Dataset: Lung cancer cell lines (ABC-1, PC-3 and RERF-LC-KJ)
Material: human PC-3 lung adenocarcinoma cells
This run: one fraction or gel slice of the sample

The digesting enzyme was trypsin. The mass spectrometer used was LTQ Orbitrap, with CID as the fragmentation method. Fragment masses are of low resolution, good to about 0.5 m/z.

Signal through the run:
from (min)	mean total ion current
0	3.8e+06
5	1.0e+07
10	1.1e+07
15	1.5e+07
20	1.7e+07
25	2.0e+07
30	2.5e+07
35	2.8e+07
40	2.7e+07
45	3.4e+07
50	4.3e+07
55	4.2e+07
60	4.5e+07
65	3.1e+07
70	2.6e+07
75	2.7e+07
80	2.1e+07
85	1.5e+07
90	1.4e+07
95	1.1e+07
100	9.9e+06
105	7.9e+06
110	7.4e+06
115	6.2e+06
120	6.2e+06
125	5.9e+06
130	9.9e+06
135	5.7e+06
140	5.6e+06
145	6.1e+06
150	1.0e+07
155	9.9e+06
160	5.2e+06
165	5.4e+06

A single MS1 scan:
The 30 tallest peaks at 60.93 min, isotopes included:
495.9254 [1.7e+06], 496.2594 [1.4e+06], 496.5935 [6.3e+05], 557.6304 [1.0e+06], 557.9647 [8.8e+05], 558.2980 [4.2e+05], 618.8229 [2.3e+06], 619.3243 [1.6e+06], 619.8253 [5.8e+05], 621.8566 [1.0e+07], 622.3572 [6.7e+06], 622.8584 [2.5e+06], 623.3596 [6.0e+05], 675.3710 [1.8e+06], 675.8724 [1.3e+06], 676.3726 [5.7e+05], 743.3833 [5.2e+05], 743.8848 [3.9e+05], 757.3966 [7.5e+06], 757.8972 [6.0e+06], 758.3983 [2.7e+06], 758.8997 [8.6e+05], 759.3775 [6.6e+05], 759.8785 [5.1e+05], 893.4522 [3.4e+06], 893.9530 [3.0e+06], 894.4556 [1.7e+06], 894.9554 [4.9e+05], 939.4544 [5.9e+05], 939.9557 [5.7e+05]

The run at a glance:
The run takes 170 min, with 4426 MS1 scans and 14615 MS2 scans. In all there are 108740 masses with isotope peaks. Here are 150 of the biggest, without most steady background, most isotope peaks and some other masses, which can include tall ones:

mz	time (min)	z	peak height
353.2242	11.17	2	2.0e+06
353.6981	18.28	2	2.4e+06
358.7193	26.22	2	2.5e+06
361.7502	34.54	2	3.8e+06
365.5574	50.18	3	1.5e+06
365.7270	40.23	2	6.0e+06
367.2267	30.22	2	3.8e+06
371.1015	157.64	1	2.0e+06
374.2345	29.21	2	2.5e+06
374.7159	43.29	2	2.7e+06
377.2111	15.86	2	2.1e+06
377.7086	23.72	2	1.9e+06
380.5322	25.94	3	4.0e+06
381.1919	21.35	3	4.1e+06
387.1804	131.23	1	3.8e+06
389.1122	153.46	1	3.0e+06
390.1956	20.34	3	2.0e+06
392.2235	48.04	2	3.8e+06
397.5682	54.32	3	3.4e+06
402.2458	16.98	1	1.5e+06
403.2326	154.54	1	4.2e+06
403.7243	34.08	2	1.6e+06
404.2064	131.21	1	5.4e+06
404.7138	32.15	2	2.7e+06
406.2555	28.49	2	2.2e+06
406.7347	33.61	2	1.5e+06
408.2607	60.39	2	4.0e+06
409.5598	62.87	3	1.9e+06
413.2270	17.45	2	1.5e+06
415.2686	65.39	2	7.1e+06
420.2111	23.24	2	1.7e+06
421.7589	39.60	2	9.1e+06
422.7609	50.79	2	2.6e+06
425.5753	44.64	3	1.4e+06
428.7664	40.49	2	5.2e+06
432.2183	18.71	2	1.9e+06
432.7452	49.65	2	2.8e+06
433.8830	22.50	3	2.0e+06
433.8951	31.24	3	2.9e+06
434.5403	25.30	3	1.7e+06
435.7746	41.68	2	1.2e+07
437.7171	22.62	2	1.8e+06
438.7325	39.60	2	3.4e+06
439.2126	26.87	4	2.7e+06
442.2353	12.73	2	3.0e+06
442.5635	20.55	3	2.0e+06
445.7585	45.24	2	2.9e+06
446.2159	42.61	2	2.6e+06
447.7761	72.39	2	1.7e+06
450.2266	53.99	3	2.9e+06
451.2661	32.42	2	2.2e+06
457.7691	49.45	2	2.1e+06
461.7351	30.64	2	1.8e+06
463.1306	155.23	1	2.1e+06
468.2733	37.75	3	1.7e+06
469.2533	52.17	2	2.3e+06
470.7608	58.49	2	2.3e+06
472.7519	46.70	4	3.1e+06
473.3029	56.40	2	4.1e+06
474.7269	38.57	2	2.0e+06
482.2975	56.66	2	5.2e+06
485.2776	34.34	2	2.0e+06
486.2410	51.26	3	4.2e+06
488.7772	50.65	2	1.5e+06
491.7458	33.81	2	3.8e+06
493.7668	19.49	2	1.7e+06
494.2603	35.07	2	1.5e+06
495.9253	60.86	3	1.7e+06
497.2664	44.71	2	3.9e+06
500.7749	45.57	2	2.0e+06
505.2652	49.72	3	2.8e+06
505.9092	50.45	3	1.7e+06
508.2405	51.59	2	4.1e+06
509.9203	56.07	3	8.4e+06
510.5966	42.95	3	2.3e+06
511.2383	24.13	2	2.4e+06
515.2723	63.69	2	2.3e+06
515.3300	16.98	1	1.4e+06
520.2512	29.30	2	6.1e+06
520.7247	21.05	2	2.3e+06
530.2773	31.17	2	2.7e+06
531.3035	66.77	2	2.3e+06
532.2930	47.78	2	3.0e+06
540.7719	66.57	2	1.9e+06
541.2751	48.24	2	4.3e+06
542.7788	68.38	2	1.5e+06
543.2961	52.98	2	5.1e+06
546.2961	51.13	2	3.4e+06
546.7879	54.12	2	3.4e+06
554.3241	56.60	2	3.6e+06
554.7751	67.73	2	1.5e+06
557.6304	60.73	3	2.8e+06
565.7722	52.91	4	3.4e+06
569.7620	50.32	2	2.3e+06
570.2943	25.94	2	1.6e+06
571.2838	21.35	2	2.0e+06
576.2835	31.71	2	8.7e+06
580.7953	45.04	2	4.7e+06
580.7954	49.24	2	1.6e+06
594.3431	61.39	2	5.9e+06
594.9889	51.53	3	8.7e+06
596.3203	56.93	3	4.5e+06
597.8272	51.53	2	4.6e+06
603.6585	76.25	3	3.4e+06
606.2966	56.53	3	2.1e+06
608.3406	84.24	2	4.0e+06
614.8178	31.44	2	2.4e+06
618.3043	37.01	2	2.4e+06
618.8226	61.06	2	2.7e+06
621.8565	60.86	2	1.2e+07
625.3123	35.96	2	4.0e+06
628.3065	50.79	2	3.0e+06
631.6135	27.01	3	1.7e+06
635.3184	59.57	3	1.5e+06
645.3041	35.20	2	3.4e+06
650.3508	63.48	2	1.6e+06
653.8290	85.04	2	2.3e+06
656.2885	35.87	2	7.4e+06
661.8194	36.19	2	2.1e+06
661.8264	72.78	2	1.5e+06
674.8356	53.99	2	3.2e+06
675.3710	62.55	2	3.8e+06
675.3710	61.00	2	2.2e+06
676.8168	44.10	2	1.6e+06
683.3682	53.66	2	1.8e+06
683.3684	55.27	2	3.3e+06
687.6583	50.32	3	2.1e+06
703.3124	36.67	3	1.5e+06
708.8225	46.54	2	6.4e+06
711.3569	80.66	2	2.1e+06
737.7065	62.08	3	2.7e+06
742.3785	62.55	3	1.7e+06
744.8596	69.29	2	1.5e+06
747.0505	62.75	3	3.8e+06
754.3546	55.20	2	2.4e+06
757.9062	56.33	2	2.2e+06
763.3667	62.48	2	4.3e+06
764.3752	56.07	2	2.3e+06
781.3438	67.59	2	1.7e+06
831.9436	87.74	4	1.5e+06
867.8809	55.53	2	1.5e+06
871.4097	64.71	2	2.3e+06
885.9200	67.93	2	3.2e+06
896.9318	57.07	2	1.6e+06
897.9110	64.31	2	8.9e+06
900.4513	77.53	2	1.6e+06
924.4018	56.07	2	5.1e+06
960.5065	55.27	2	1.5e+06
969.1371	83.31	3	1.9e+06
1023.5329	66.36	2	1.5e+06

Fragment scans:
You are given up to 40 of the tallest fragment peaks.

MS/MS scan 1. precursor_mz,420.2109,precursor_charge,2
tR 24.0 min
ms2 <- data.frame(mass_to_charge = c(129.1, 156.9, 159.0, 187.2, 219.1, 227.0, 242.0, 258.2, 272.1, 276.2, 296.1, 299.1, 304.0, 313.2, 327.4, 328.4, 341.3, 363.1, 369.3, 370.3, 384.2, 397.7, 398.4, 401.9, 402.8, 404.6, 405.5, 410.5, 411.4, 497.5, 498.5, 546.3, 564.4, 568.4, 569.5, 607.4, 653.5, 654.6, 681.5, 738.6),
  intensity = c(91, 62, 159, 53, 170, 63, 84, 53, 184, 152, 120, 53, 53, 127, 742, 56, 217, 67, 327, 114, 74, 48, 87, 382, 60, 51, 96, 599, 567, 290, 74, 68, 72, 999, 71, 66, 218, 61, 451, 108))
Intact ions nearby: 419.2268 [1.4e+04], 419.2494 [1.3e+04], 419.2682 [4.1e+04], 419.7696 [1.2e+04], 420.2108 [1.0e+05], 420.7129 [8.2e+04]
Peptide: TGIYEEK
Chance of being right: 0.98
Protein: Calnexin (CANX, P27824)
Peak labels: y1-H2O (129.1), b2 (159.0), y2-H2O (258.2), b3 (272.1), y2 (276.2), y5²⁺ (341.3), y3 (405.5), b5-H2O (546.3), b5 (564.4), y4 (568.4), y4 iso1 (569.5), y5 (681.5), y6 (738.6)

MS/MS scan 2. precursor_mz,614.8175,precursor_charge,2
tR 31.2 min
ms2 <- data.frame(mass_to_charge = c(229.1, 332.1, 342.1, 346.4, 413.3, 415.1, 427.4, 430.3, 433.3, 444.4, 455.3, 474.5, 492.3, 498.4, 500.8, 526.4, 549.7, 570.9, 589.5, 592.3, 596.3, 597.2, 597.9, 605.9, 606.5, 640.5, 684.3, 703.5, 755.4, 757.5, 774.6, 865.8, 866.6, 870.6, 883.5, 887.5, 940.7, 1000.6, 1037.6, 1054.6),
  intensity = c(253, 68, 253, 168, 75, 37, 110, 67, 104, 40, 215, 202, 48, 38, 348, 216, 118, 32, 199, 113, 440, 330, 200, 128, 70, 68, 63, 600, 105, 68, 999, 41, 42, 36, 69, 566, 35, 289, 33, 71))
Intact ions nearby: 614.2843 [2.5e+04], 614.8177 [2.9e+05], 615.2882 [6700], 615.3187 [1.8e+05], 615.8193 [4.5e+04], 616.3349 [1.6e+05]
Peptide: VEIIANDQGNR
Chance of being right: 0.75
Close rivals: VEILANDQGNR, 0.20
Protein: Endoplasmic reticulum chaperone BiP (HSPA5, P11021) (or a close relative)
Peak labels (top candidate): b2 (229.1), b3 (342.1), y3 (346.4), a4 (427.4), y8²⁺ (444.4), b4 (455.3), y4 (474.5), a5 (498.4), y9²⁺ (500.8), b5 (526.4), y5 (589.5), precursor-H2O²⁺ (605.9), b6 (640.5), y6 (703.5), b7 (755.4), y7-NH3 (757.5), y7 (774.6), b8-NH3 (866.6), y8-NH3 (870.6), b8 (883.5), y8 (887.5), b9 (940.7), y9 (1000.6), b10-NH3 (1037.6), b10 (1054.6)

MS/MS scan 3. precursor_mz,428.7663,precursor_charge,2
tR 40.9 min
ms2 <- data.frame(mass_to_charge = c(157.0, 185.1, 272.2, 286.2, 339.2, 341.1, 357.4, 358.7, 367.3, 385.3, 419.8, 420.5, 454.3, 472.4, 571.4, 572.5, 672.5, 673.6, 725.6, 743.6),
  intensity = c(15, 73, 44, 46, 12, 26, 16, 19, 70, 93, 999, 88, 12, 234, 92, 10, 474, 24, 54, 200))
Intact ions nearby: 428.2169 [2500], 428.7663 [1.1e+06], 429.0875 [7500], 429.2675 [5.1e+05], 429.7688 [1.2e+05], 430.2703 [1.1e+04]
Peptide: VTIASLPR
Chance of being right: 0.75
Close rivals: ALLSTPVR, 0.05
Protein: Inositol 1,4,5-triphosphate receptor associated 2 (IRAG2, Q12912), if the peptide is right
Peak labels (top candidate): y2 (272.2), a3 (286.2), y3 or b4 (385.3), precursor-H2O²⁺ (419.8), y4 or b5 (472.4)

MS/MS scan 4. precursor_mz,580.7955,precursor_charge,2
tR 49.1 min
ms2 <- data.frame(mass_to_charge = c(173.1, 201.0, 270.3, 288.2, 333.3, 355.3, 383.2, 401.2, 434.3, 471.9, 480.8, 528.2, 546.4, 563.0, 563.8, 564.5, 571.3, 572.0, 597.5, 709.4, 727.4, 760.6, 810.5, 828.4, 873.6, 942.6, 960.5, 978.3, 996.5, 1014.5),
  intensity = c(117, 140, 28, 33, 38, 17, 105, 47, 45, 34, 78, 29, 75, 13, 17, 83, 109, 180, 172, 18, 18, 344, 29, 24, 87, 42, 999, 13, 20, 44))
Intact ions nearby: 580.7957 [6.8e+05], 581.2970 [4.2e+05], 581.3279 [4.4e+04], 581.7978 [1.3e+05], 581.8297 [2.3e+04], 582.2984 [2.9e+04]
Peptide: SISLYYTGEK
Chance of being right: 0.99
Protein: Nucleolin (NCL, P19338)
Peak labels: a2 (173.1), b2 (201.0), b3-H2O (270.3), b3 (288.2), y3 (333.3), b4-H2O (383.2), b4 (401.2), y4 (434.3), y8-H2O²⁺ (471.9), y8²⁺ (480.8), y9-H2O²⁺ (528.2), b5-H2O (546.4), b5 (564.5), precursor-H2O²⁺ (572.0), y5 (597.5), b6-H2O (709.4), b6 (727.4), y6 (760.6), b7-H2O (810.5), b7 (828.4), y7 (873.6), y8-H2O (942.6), y8 (960.5), b9-H2O (996.5), b9 (1014.5)

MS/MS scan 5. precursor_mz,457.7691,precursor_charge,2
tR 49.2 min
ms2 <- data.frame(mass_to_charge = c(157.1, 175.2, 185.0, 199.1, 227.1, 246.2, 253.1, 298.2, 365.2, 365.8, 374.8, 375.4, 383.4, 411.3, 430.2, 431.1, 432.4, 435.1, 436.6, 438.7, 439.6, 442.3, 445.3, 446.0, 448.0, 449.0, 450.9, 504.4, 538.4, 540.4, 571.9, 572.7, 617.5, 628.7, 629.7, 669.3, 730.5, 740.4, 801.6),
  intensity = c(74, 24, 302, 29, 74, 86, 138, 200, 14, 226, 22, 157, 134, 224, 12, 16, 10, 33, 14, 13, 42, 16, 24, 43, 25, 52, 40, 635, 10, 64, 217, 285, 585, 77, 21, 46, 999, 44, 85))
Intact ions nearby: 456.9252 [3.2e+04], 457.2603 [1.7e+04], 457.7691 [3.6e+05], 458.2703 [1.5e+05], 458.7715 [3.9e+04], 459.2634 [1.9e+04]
Peptide: IALLEEAR
Chance of being right: 0.99
Protein: Ezrin (EZR, P15311) (or a close relative)
Peak labels: y1 (175.2), b2 (185.0), y2 (246.2), y4²⁺ (253.1), b3 (298.2), y6²⁺ (365.8), y3 (375.4), a4 (383.4), b4 (411.3), precursor-H2O²⁺ (449.0), y4 (504.4), b5 (540.4), y5 (617.5), b6 (669.3), y6 (730.5), b7 (740.4), y7 (801.6)

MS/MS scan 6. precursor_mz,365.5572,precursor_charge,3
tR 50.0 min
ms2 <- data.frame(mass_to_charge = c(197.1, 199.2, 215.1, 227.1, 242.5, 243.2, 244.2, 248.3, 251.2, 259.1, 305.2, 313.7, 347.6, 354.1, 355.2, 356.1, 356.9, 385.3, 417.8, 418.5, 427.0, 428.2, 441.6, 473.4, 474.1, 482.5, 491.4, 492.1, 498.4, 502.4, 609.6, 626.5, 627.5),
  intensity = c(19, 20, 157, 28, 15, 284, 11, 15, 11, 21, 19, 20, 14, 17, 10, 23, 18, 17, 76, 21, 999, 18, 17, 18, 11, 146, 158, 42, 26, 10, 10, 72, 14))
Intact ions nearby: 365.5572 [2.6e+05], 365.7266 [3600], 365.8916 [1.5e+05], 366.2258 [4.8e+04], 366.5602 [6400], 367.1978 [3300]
Peptide: LEILQIHTK
Chance of being right: 0.99
Protein: Transitional endoplasmic reticulum ATPase (VCP, P55072)
Peak labels: a2 (215.1), b2 (243.2), y7-H2O²⁺ (417.8), y7²⁺ (427.0), y8-H2O²⁺ (482.5), y8²⁺ (491.4), y4 (498.4), y5 (626.5), y5 iso1 (627.5)

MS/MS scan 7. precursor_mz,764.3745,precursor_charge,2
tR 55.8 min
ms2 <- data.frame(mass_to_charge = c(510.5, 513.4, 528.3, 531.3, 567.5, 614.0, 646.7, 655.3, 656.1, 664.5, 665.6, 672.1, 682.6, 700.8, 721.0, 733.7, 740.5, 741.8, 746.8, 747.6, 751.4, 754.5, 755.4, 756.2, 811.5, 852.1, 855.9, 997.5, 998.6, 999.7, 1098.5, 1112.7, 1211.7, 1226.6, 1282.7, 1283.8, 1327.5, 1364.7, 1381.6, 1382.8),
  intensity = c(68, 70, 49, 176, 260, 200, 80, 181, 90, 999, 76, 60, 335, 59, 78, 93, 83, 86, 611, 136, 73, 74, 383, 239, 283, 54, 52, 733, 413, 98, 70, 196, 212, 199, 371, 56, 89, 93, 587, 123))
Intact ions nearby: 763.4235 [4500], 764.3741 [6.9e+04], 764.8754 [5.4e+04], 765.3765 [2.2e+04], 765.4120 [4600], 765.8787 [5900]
Peptide: SLTNDWEDHLAVK
Chance of being right: 0.99
Protein: Heat shock protein HSP 90-beta (HSP90AB1, P08238) (or a close relative)
Peak labels: b5-H2O (513.4), b5 (531.3), y5 (567.5), y10²⁺ (614.0), y11²⁺ (664.5), y6 (682.6), y12²⁺ (721.0), precursor-H2O²⁺ (755.4), y7 (811.5), y8 (997.5), y8 iso1 (998.6), b9 (1098.5), y9 (1112.7), b10 (1211.7), y10 (1226.6), b11 (1282.7), b11 iso1 (1283.8), y11 (1327.5), b12-NH3 (1364.7), b12 (1381.6), b12 iso1 (1382.8)

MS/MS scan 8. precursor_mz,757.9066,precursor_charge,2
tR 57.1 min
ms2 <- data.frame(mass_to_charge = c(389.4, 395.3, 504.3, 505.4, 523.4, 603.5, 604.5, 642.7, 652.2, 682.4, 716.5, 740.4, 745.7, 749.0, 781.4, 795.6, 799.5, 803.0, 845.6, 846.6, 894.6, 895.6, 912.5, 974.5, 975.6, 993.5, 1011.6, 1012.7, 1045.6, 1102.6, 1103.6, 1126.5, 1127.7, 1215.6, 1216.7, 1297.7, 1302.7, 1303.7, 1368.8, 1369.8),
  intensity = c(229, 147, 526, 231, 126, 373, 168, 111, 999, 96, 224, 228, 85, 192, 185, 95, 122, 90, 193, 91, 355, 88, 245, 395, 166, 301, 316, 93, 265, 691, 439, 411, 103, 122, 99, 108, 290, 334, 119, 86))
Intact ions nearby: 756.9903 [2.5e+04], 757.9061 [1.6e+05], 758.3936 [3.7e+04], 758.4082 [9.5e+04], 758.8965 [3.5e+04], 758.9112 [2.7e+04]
Peptide: LVSIGAEEIVDGNAK
Chance of being right: 0.99
Protein: Alpha-actinin-4 (ACTN4, O43707)
Peak labels: y4 (389.4), b4-H2O (395.3), y5 (504.3), y5 iso1 (505.4), b6-H2O or y10²⁺ (523.4), y6 (603.5), y6 iso1 (604.5), y13²⁺ (652.2), y7 (716.5), precursor-H2O²⁺ (749.0), b8-H2O (781.4), b8 (799.5), y8 (845.6), y8 iso1 (846.6), b9-H2O (894.6), b9-H2O iso1 (895.6), b9 (912.5), y9 (974.5), y9 iso1 (975.6), b10-H2O (993.5), b10 (1011.6), b10 iso1 (1012.7), y10 (1045.6), y11 (1102.6), y11 iso1 (1103.6), b11 (1126.5), b11 iso1 (1127.7), y12 (1215.6), y12 iso1 (1216.7), b13 (1297.7), y13 (1302.7), b14 (1368.8), b14 iso1 (1369.8)

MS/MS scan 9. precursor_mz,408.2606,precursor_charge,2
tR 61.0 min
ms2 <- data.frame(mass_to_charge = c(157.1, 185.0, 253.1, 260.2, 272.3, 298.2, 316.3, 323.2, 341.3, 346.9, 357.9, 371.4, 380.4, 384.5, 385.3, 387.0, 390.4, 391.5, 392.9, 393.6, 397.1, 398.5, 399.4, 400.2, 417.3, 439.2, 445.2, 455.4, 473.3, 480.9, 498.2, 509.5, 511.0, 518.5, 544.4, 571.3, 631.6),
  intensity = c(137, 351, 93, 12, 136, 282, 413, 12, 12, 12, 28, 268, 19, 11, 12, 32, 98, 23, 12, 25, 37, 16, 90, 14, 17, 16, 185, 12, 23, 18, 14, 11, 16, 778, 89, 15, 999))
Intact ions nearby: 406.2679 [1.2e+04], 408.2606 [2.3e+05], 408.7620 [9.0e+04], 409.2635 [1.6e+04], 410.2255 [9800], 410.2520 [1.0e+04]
Peptide: ALLFVPR
Chance of being right: 0.85
Close rivals: AILFVPR, 0.10
Protein: Heat shock protein HSP 90-alpha (HSP90AA1, P07900) (or a close relative)
Peak labels (top candidate): a2 or y1-H2O (157.1), b2 (185.0), y2 (272.3), b3 (298.2), y5²⁺ (316.3), y3 (371.4), precursor-H2O²⁺ (399.4), b4 (445.2), y4 (518.5), b5 (544.4), y5 (631.6)

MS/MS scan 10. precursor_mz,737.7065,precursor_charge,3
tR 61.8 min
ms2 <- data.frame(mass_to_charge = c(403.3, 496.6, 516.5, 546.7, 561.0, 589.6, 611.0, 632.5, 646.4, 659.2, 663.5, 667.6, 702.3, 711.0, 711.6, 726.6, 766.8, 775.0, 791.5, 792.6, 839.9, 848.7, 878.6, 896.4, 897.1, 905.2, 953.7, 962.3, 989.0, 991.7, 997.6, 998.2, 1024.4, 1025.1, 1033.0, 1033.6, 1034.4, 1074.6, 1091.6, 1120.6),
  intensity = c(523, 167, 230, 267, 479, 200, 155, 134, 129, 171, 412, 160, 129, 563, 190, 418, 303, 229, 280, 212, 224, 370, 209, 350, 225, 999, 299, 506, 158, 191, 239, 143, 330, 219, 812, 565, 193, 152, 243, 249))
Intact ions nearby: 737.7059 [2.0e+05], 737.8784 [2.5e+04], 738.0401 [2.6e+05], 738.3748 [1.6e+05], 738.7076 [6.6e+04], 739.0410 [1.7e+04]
Peptide: LGEHNIDVLEGNEQFINAAK
Chance of being right: 0.99
Protein: Trypsin (P00761, Sus scrofa), a common contaminant
Peak labels: y4 (403.3), b9²⁺ (496.6), y10²⁺ (546.7), b10²⁺ (561.0), b11²⁺ (589.6), y11²⁺ (611.0), y6 (663.5), y12²⁺ (667.6), b13²⁺ (711.0), b14²⁺ (775.0), y7 (791.5), b15-NH3²⁺ or b15-H2O²⁺ (839.9), b15²⁺ (848.7), b8 (878.6), b16²⁺ (905.2), b17²⁺ (962.3), b9 (991.7), b18²⁺ (997.6), b19²⁺ (1033.0), y10-NH3 (1074.6), y10 (1091.6), b10 (1120.6)

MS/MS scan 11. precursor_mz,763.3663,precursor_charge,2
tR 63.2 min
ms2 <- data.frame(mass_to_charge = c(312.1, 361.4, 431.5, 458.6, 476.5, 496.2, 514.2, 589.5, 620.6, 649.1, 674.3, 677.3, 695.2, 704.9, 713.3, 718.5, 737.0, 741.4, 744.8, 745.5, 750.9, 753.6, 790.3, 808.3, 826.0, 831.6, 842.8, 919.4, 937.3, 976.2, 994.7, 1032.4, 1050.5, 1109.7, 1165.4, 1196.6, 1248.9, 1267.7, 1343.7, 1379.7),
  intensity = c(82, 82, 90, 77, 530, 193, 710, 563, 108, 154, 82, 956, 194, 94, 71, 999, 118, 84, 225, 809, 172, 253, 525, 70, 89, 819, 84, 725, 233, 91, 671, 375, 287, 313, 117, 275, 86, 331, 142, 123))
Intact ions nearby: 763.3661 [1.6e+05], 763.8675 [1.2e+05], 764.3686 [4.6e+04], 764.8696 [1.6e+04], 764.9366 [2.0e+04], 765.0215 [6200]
Peptide: EEASDYLELDTIK
Chance of being right: 0.99
Protein: Endoplasmin (HSP90B1, P14625)
Peak labels: b3-H2O (312.1), y3 (361.4), y4-H2O (458.6), y4 (476.5), b5-H2O (514.2), y5 (589.5), b6-H2O (677.3), b6 (695.2), y6 (718.5), b7-H2O (790.3), b7 (808.3), y7 (831.6), b8-H2O (919.4), b8 (937.3), y8 (994.7), b9 (1050.5), y9 (1109.7), b10 (1165.4), y10 (1196.6), y11 (1267.7), b12 (1379.7)

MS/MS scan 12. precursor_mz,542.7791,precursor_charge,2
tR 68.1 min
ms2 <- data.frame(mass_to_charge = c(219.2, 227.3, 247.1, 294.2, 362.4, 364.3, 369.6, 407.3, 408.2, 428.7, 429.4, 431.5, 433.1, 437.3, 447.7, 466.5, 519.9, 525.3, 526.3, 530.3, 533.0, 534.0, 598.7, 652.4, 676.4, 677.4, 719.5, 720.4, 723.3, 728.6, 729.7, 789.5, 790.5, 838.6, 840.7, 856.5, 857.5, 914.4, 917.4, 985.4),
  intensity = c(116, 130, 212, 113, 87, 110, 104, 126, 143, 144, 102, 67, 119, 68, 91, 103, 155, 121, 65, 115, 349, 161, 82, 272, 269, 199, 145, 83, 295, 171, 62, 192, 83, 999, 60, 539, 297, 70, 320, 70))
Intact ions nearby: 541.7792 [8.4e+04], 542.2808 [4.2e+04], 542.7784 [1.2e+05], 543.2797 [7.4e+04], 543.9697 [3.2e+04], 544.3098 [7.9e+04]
Peptide: VFDAIMNFK
Chance of being right: 0.99
Protein: Elongation factor 2 (EEF2, P13639)
Peak labels: a2 (219.2), b2 (247.1), y2 (294.2), y6²⁺ or b3 (362.4), y3 (408.2), b4 (433.1), y5 (652.4), y6 (723.3), y7 (838.6), y8 (985.4)

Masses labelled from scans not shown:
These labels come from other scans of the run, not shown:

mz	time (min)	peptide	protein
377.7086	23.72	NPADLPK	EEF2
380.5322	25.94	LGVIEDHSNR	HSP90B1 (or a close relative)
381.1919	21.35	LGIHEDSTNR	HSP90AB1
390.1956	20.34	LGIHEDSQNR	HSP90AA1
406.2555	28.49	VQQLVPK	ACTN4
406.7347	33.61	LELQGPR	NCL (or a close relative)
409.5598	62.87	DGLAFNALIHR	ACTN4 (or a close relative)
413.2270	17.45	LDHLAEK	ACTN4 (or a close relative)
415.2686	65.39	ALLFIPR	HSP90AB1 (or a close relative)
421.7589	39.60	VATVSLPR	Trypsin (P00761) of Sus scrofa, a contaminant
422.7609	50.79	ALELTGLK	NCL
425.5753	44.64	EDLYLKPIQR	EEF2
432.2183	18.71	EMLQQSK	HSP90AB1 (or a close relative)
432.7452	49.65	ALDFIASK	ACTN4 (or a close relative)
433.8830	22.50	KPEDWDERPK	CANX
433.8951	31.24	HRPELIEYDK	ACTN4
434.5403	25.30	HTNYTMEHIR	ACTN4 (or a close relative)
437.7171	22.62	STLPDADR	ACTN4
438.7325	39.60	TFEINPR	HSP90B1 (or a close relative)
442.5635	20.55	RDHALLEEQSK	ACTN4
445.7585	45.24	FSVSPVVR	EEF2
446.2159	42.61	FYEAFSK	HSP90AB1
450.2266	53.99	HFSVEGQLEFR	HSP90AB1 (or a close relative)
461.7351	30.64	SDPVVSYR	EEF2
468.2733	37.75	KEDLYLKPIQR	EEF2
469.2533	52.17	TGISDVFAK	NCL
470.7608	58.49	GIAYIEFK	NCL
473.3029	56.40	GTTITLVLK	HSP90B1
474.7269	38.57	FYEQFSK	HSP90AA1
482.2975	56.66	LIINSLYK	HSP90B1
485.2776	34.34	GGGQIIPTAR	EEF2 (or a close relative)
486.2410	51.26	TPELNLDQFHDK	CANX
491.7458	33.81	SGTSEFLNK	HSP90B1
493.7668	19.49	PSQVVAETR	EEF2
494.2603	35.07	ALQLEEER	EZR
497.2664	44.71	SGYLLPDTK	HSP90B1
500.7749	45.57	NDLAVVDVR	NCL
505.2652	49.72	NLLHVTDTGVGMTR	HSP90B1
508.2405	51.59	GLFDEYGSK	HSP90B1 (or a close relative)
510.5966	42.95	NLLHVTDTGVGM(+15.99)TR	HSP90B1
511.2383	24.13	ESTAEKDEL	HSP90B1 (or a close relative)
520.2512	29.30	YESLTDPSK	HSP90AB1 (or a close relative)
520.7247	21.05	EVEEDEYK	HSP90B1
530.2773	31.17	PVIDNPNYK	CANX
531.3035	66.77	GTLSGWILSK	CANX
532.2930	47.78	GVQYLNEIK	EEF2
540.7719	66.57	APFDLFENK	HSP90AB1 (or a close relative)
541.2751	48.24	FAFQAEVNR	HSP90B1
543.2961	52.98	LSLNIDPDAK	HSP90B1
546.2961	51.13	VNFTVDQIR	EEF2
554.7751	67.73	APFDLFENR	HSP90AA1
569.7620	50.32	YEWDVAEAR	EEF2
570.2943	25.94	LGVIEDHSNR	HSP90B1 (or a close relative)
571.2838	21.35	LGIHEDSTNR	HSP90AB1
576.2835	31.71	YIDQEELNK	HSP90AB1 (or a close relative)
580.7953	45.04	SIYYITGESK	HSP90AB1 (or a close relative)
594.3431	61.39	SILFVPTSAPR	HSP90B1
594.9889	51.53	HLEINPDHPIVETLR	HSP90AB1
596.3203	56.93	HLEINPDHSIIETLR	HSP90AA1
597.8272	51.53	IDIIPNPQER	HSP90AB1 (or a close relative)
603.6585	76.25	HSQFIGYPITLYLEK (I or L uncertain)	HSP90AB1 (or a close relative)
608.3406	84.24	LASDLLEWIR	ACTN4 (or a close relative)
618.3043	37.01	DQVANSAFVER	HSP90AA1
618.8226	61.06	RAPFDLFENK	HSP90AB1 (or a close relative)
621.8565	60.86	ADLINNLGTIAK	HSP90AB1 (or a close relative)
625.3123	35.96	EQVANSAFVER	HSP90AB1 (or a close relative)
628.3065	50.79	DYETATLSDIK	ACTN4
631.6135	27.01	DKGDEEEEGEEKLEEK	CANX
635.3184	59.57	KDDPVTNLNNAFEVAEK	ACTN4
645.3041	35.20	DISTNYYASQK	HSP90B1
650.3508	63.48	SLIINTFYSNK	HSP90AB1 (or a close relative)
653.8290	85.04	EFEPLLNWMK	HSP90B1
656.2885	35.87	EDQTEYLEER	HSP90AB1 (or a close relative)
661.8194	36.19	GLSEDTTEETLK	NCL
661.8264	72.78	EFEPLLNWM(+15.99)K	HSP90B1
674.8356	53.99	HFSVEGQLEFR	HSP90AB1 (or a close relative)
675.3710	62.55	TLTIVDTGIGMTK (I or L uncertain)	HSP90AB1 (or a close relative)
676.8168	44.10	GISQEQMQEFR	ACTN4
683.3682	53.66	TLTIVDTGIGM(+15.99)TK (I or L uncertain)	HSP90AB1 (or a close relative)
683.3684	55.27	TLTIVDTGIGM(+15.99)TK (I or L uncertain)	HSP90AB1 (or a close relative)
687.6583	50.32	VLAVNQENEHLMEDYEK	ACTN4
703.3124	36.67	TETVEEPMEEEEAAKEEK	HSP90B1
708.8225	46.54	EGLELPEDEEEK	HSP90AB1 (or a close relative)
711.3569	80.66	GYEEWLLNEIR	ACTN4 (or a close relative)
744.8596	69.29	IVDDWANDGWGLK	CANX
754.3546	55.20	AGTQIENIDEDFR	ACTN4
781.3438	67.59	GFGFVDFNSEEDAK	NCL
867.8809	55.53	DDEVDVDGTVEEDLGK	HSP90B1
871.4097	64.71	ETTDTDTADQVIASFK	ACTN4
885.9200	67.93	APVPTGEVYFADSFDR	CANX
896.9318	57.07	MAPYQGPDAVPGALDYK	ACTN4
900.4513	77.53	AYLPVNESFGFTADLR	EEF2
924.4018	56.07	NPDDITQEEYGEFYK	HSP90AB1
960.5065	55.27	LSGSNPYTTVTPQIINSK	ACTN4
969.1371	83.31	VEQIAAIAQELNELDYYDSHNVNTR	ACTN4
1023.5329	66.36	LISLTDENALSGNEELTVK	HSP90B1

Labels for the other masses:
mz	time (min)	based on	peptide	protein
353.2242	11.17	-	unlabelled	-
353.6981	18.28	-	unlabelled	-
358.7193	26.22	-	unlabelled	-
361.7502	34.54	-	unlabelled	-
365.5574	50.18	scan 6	LEILQIHTK	VCP
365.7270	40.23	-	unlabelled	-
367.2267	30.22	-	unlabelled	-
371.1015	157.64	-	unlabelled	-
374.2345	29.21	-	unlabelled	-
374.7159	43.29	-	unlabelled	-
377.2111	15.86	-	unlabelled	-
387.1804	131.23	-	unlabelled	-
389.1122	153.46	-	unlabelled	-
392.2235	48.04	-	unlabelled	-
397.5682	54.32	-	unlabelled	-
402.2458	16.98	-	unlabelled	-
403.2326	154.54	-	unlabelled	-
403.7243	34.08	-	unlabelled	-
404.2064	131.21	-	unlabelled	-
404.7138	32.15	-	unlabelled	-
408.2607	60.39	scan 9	ALLFVPR	HSP90AA1 (or a close relative)
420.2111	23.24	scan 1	TGIYEEK	CANX
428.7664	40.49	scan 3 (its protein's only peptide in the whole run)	VTIASLPR (uncertain)	IRAG2, if the peptide is right (rests on one peptide)
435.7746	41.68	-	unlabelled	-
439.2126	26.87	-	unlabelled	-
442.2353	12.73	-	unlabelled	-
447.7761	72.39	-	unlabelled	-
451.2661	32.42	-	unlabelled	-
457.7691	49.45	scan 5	IALLEEAR	EZR (or a close relative)
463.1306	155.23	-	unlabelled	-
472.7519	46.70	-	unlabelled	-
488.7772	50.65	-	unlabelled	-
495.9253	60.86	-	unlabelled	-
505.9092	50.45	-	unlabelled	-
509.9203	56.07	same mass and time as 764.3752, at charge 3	SLTNDWEDHLAVK	HSP90AB1 (or a close relative)
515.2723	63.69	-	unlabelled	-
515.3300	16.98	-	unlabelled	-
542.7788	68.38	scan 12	VFDAIMNFK	EEF2
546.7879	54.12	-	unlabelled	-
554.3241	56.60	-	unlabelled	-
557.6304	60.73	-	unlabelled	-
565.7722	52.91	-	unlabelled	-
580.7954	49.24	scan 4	SISLYYTGEK	NCL
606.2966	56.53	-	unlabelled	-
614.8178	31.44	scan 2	VEIIANDQGNR (I or L uncertain)	HSPA5 (or a close relative)
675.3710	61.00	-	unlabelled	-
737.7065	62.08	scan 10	LGEHNIDVLEGNEQFINAAK	Trypsin (P00761) of Sus scrofa, a contaminant
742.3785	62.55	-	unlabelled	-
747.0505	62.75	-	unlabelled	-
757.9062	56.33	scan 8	LVSIGAEEIVDGNAK	ACTN4
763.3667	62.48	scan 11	EEASDYLELDTIK	HSP90B1
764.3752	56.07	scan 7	SLTNDWEDHLAVK	HSP90AB1 (or a close relative)
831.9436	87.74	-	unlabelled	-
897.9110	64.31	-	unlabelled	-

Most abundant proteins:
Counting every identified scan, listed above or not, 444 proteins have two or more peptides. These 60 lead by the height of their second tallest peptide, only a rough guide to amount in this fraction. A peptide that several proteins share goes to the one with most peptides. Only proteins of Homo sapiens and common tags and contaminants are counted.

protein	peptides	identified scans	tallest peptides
Heat shock protein HSP 90-beta (HSP90AB1, P08238)	55	131	1.2e+07 1.2e+07 8.7e+06
Endoplasmin (HSP90B1, P14625)	62	164	1.3e+07 6.0e+06 5.9e+06
Alpha-actinin-4 (ACTN4, O43707)	67	141	4.0e+06 4.0e+06 3.4e+06
Heat shock protein HSP 90-alpha (HSP90AA1, P07900)	28	59	4.5e+06 4.0e+06 3.4e+06
Calnexin (CANX, P27824)	31	52	4.2e+06 3.2e+06 2.8e+06
Elongation factor 2 (EEF2, P13639)	50	89	3.4e+06 3.0e+06 2.9e+06
Trypsin (P00761, Sus scrofa), a common contaminant	7	19	9.1e+06 2.7e+06 1.5e+06
Endoplasmic reticulum chaperone BiP (HSPA5, P11021)	31	55	2.5e+06 2.4e+06 1.7e+06
Nucleolin (NCL, P19338)	25	41	2.6e+06 2.4e+06 2.3e+06
Ezrin (EZR, P15311)	27	49	2.1e+06 2.1e+06 1.5e+06
Heat shock cognate 71 kDa protein (HSPA8, P11142)	24	48	1.8e+06 1.5e+06 1.3e+06
Transitional endoplasmic reticulum ATPase (VCP, P55072)	42	75	1.5e+06 1.4e+06 1.3e+06
Transcription intermediary factor 1-beta (TRIM28, Q13263)	29	58	1.3e+06 1.2e+06 9.5e+05
Splicing factor, proline- and glutamine-rich (SFPQ, P23246)	26	55	1.6e+06 1.2e+06 1.2e+06
Neutral alpha-glucosidase AB (GANAB, Q14697)	42	54	1.1e+06 1.1e+06 9.0e+05
Glucosidase 2 subunit beta (PRKCSH, P14314)	12	22	1.0e+06 9.8e+05 5.4e+05
LIM domain and actin-binding protein 1 (LIMA1, Q9UHB6)	39	53	9.6e+05 8.9e+05 8.7e+05
Threonine--tRNA ligase 1, cytoplasmic (TARS1, P26639)	35	44	9.5e+05 8.9e+05 6.3e+05
Importin subunit beta-1 (KPNB1, Q14974)	23	43	9.5e+05 8.2e+05 6.9e+05
Elongation factor 1-alpha 1 (EEF1A1, P68104) (or a close relative)	14	20	9.1e+05 7.8e+05 7.2e+05
Coatomer subunit gamma-1 (COPG1, Q9Y678)	32	45	9.3e+05 7.5e+05 4.8e+05
X-ray repair cross-complementing protein 5 (XRCC5, P13010)	23	41	8.3e+05 7.1e+05 6.6e+05
Intercellular adhesion molecule 1 (ICAM1, P05362)	11	11	6.5e+05 6.0e+05 4.6e+05
CD166 antigen (ALCAM, Q13740)	16	25	7.1e+05 5.9e+05 4.6e+05
Calpain-1 catalytic subunit (CAPN1, P07384)	26	34	5.9e+05 5.5e+05 5.3e+05
Gelsolin (GSN, P06396)	22	33	6.0e+05 5.4e+05 4.6e+05
Heat shock 70 kDa protein 1A (HSPA1A, P0DMV8)	17	25	5.8e+05 5.4e+05 4.6e+05
Interleukin enhancer-binding factor 3 (ILF3, Q12906)	29	39	5.9e+05 4.8e+05 4.6e+05
Glutamine--fructose-6-phosphate aminotransferase [isomerizing] 1 (GFPT1, Q06210)	33	44	5.2e+05 4.7e+05 4.5e+05
C-1-tetrahydrofolate synthase, cytoplasmic (MTHFD1, P11586)	37	43	5.3e+05 4.6e+05 4.5e+05
Protein Niban 2 (NIBAN2, Q96TA1)	26	33	5.0e+05 4.6e+05 3.8e+05
Glycine--tRNA ligase (GARS1, P41250)	24	31	5.3e+05 4.6e+05 4.4e+05
Pyruvate kinase PKM (PKM, P14618)	28	41	5.7e+05 4.3e+05 4.1e+05
Transferrin receptor protein 1 (TFRC, P02786)	24	32	5.8e+05 4.2e+05 4.1e+05
Coatomer subunit beta (COPB1, P53618)	34	45	4.1e+05 4.1e+05 3.9e+05
Exportin-2 (CSE1L, P55060)	29	39	5.3e+05 4.0e+05 3.8e+05
Transketolase (TKT, P29401)	16	21	4.4e+05 3.9e+05 3.8e+05
Integrin beta-1 (ITGB1, P05556)	11	14	5.2e+05 3.9e+05 3.0e+05
26S proteasome non-ATPase regulatory subunit 2 (PSMD2, Q13200)	29	41	3.7e+05 3.7e+05 3.0e+05
Calpastatin (CAST, P20810)	26	36	4.9e+05 3.7e+05 3.3e+05
Programmed cell death 6-interacting protein (PDCD6IP, Q8WUM4)	26	31	4.1e+05 3.6e+05 3.4e+05
Ubiquitin-like modifier-activating enzyme 1 (UBA1, P22314)	24	38	3.7e+05 3.5e+05 3.2e+05
Glutamine--tRNA ligase (QARS1, P47897)	28	40	4.0e+05 3.4e+05 2.9e+05
Puromycin-sensitive aminopeptidase (NPEPPS, P55786)	26	30	3.8e+05 3.4e+05 2.7e+05
Aconitate hydratase, mitochondrial (ACO2, Q99798)	22	27	3.5e+05 3.4e+05 3.4e+05
Actin, cytoplasmic 2 (ACTG1, P63261) (or a close relative)	9	12	5.5e+05 3.4e+05 3.3e+05
Alanine--tRNA ligase, cytoplasmic (AARS1, P49588)	32	44	3.7e+05 3.3e+05 3.0e+05
Alpha-actinin-1 (ACTN1, P12814)	21	32	4.9e+05 3.3e+05 3.2e+05
Methionine--tRNA ligase, cytoplasmic (MARS1, P56192)	21	27	4.1e+05 3.3e+05 1.9e+05
Caprin-1 (CAPRIN1, Q14444)	11	12	3.8e+05 3.3e+05 3.0e+05
Catenin alpha-1 (CTNNA1, P35221)	32	47	3.8e+05 3.2e+05 3.2e+05
Stress-70 protein, mitochondrial (HSPA9, P38646)	23	30	4.1e+05 3.2e+05 3.1e+05
Vacuolar protein sorting-associated protein 35 (VPS35, Q96QK1)	20	21	3.4e+05 3.2e+05 3.0e+05
Transportin-1 (TNPO1, Q92973)	13	13	4.3e+05 3.2e+05 3.1e+05
DNA replication licensing factor MCM4 (MCM4, P33991)	28	37	3.4e+05 3.0e+05 2.9e+05
Heterogeneous nuclear ribonucleoprotein M (HNRNPM, P52272)	25	34	6.2e+05 2.9e+05 2.0e+05
AP-2 complex subunit beta (AP2B1, P63010)	27	34	3.9e+05 2.8e+05 2.7e+05
MICOS complex subunit MIC60 (IMMT, Q16891)	24	33	2.8e+05 2.8e+05 2.5e+05
Far upstream element-binding protein 2 (KHSRP, Q92945)	20	22	2.8e+05 2.8e+05 2.2e+05
SUMO-activating enzyme subunit 2 (UBA2, Q9UBT2)	17	22	3.5e+05 2.8e+05 2.6e+05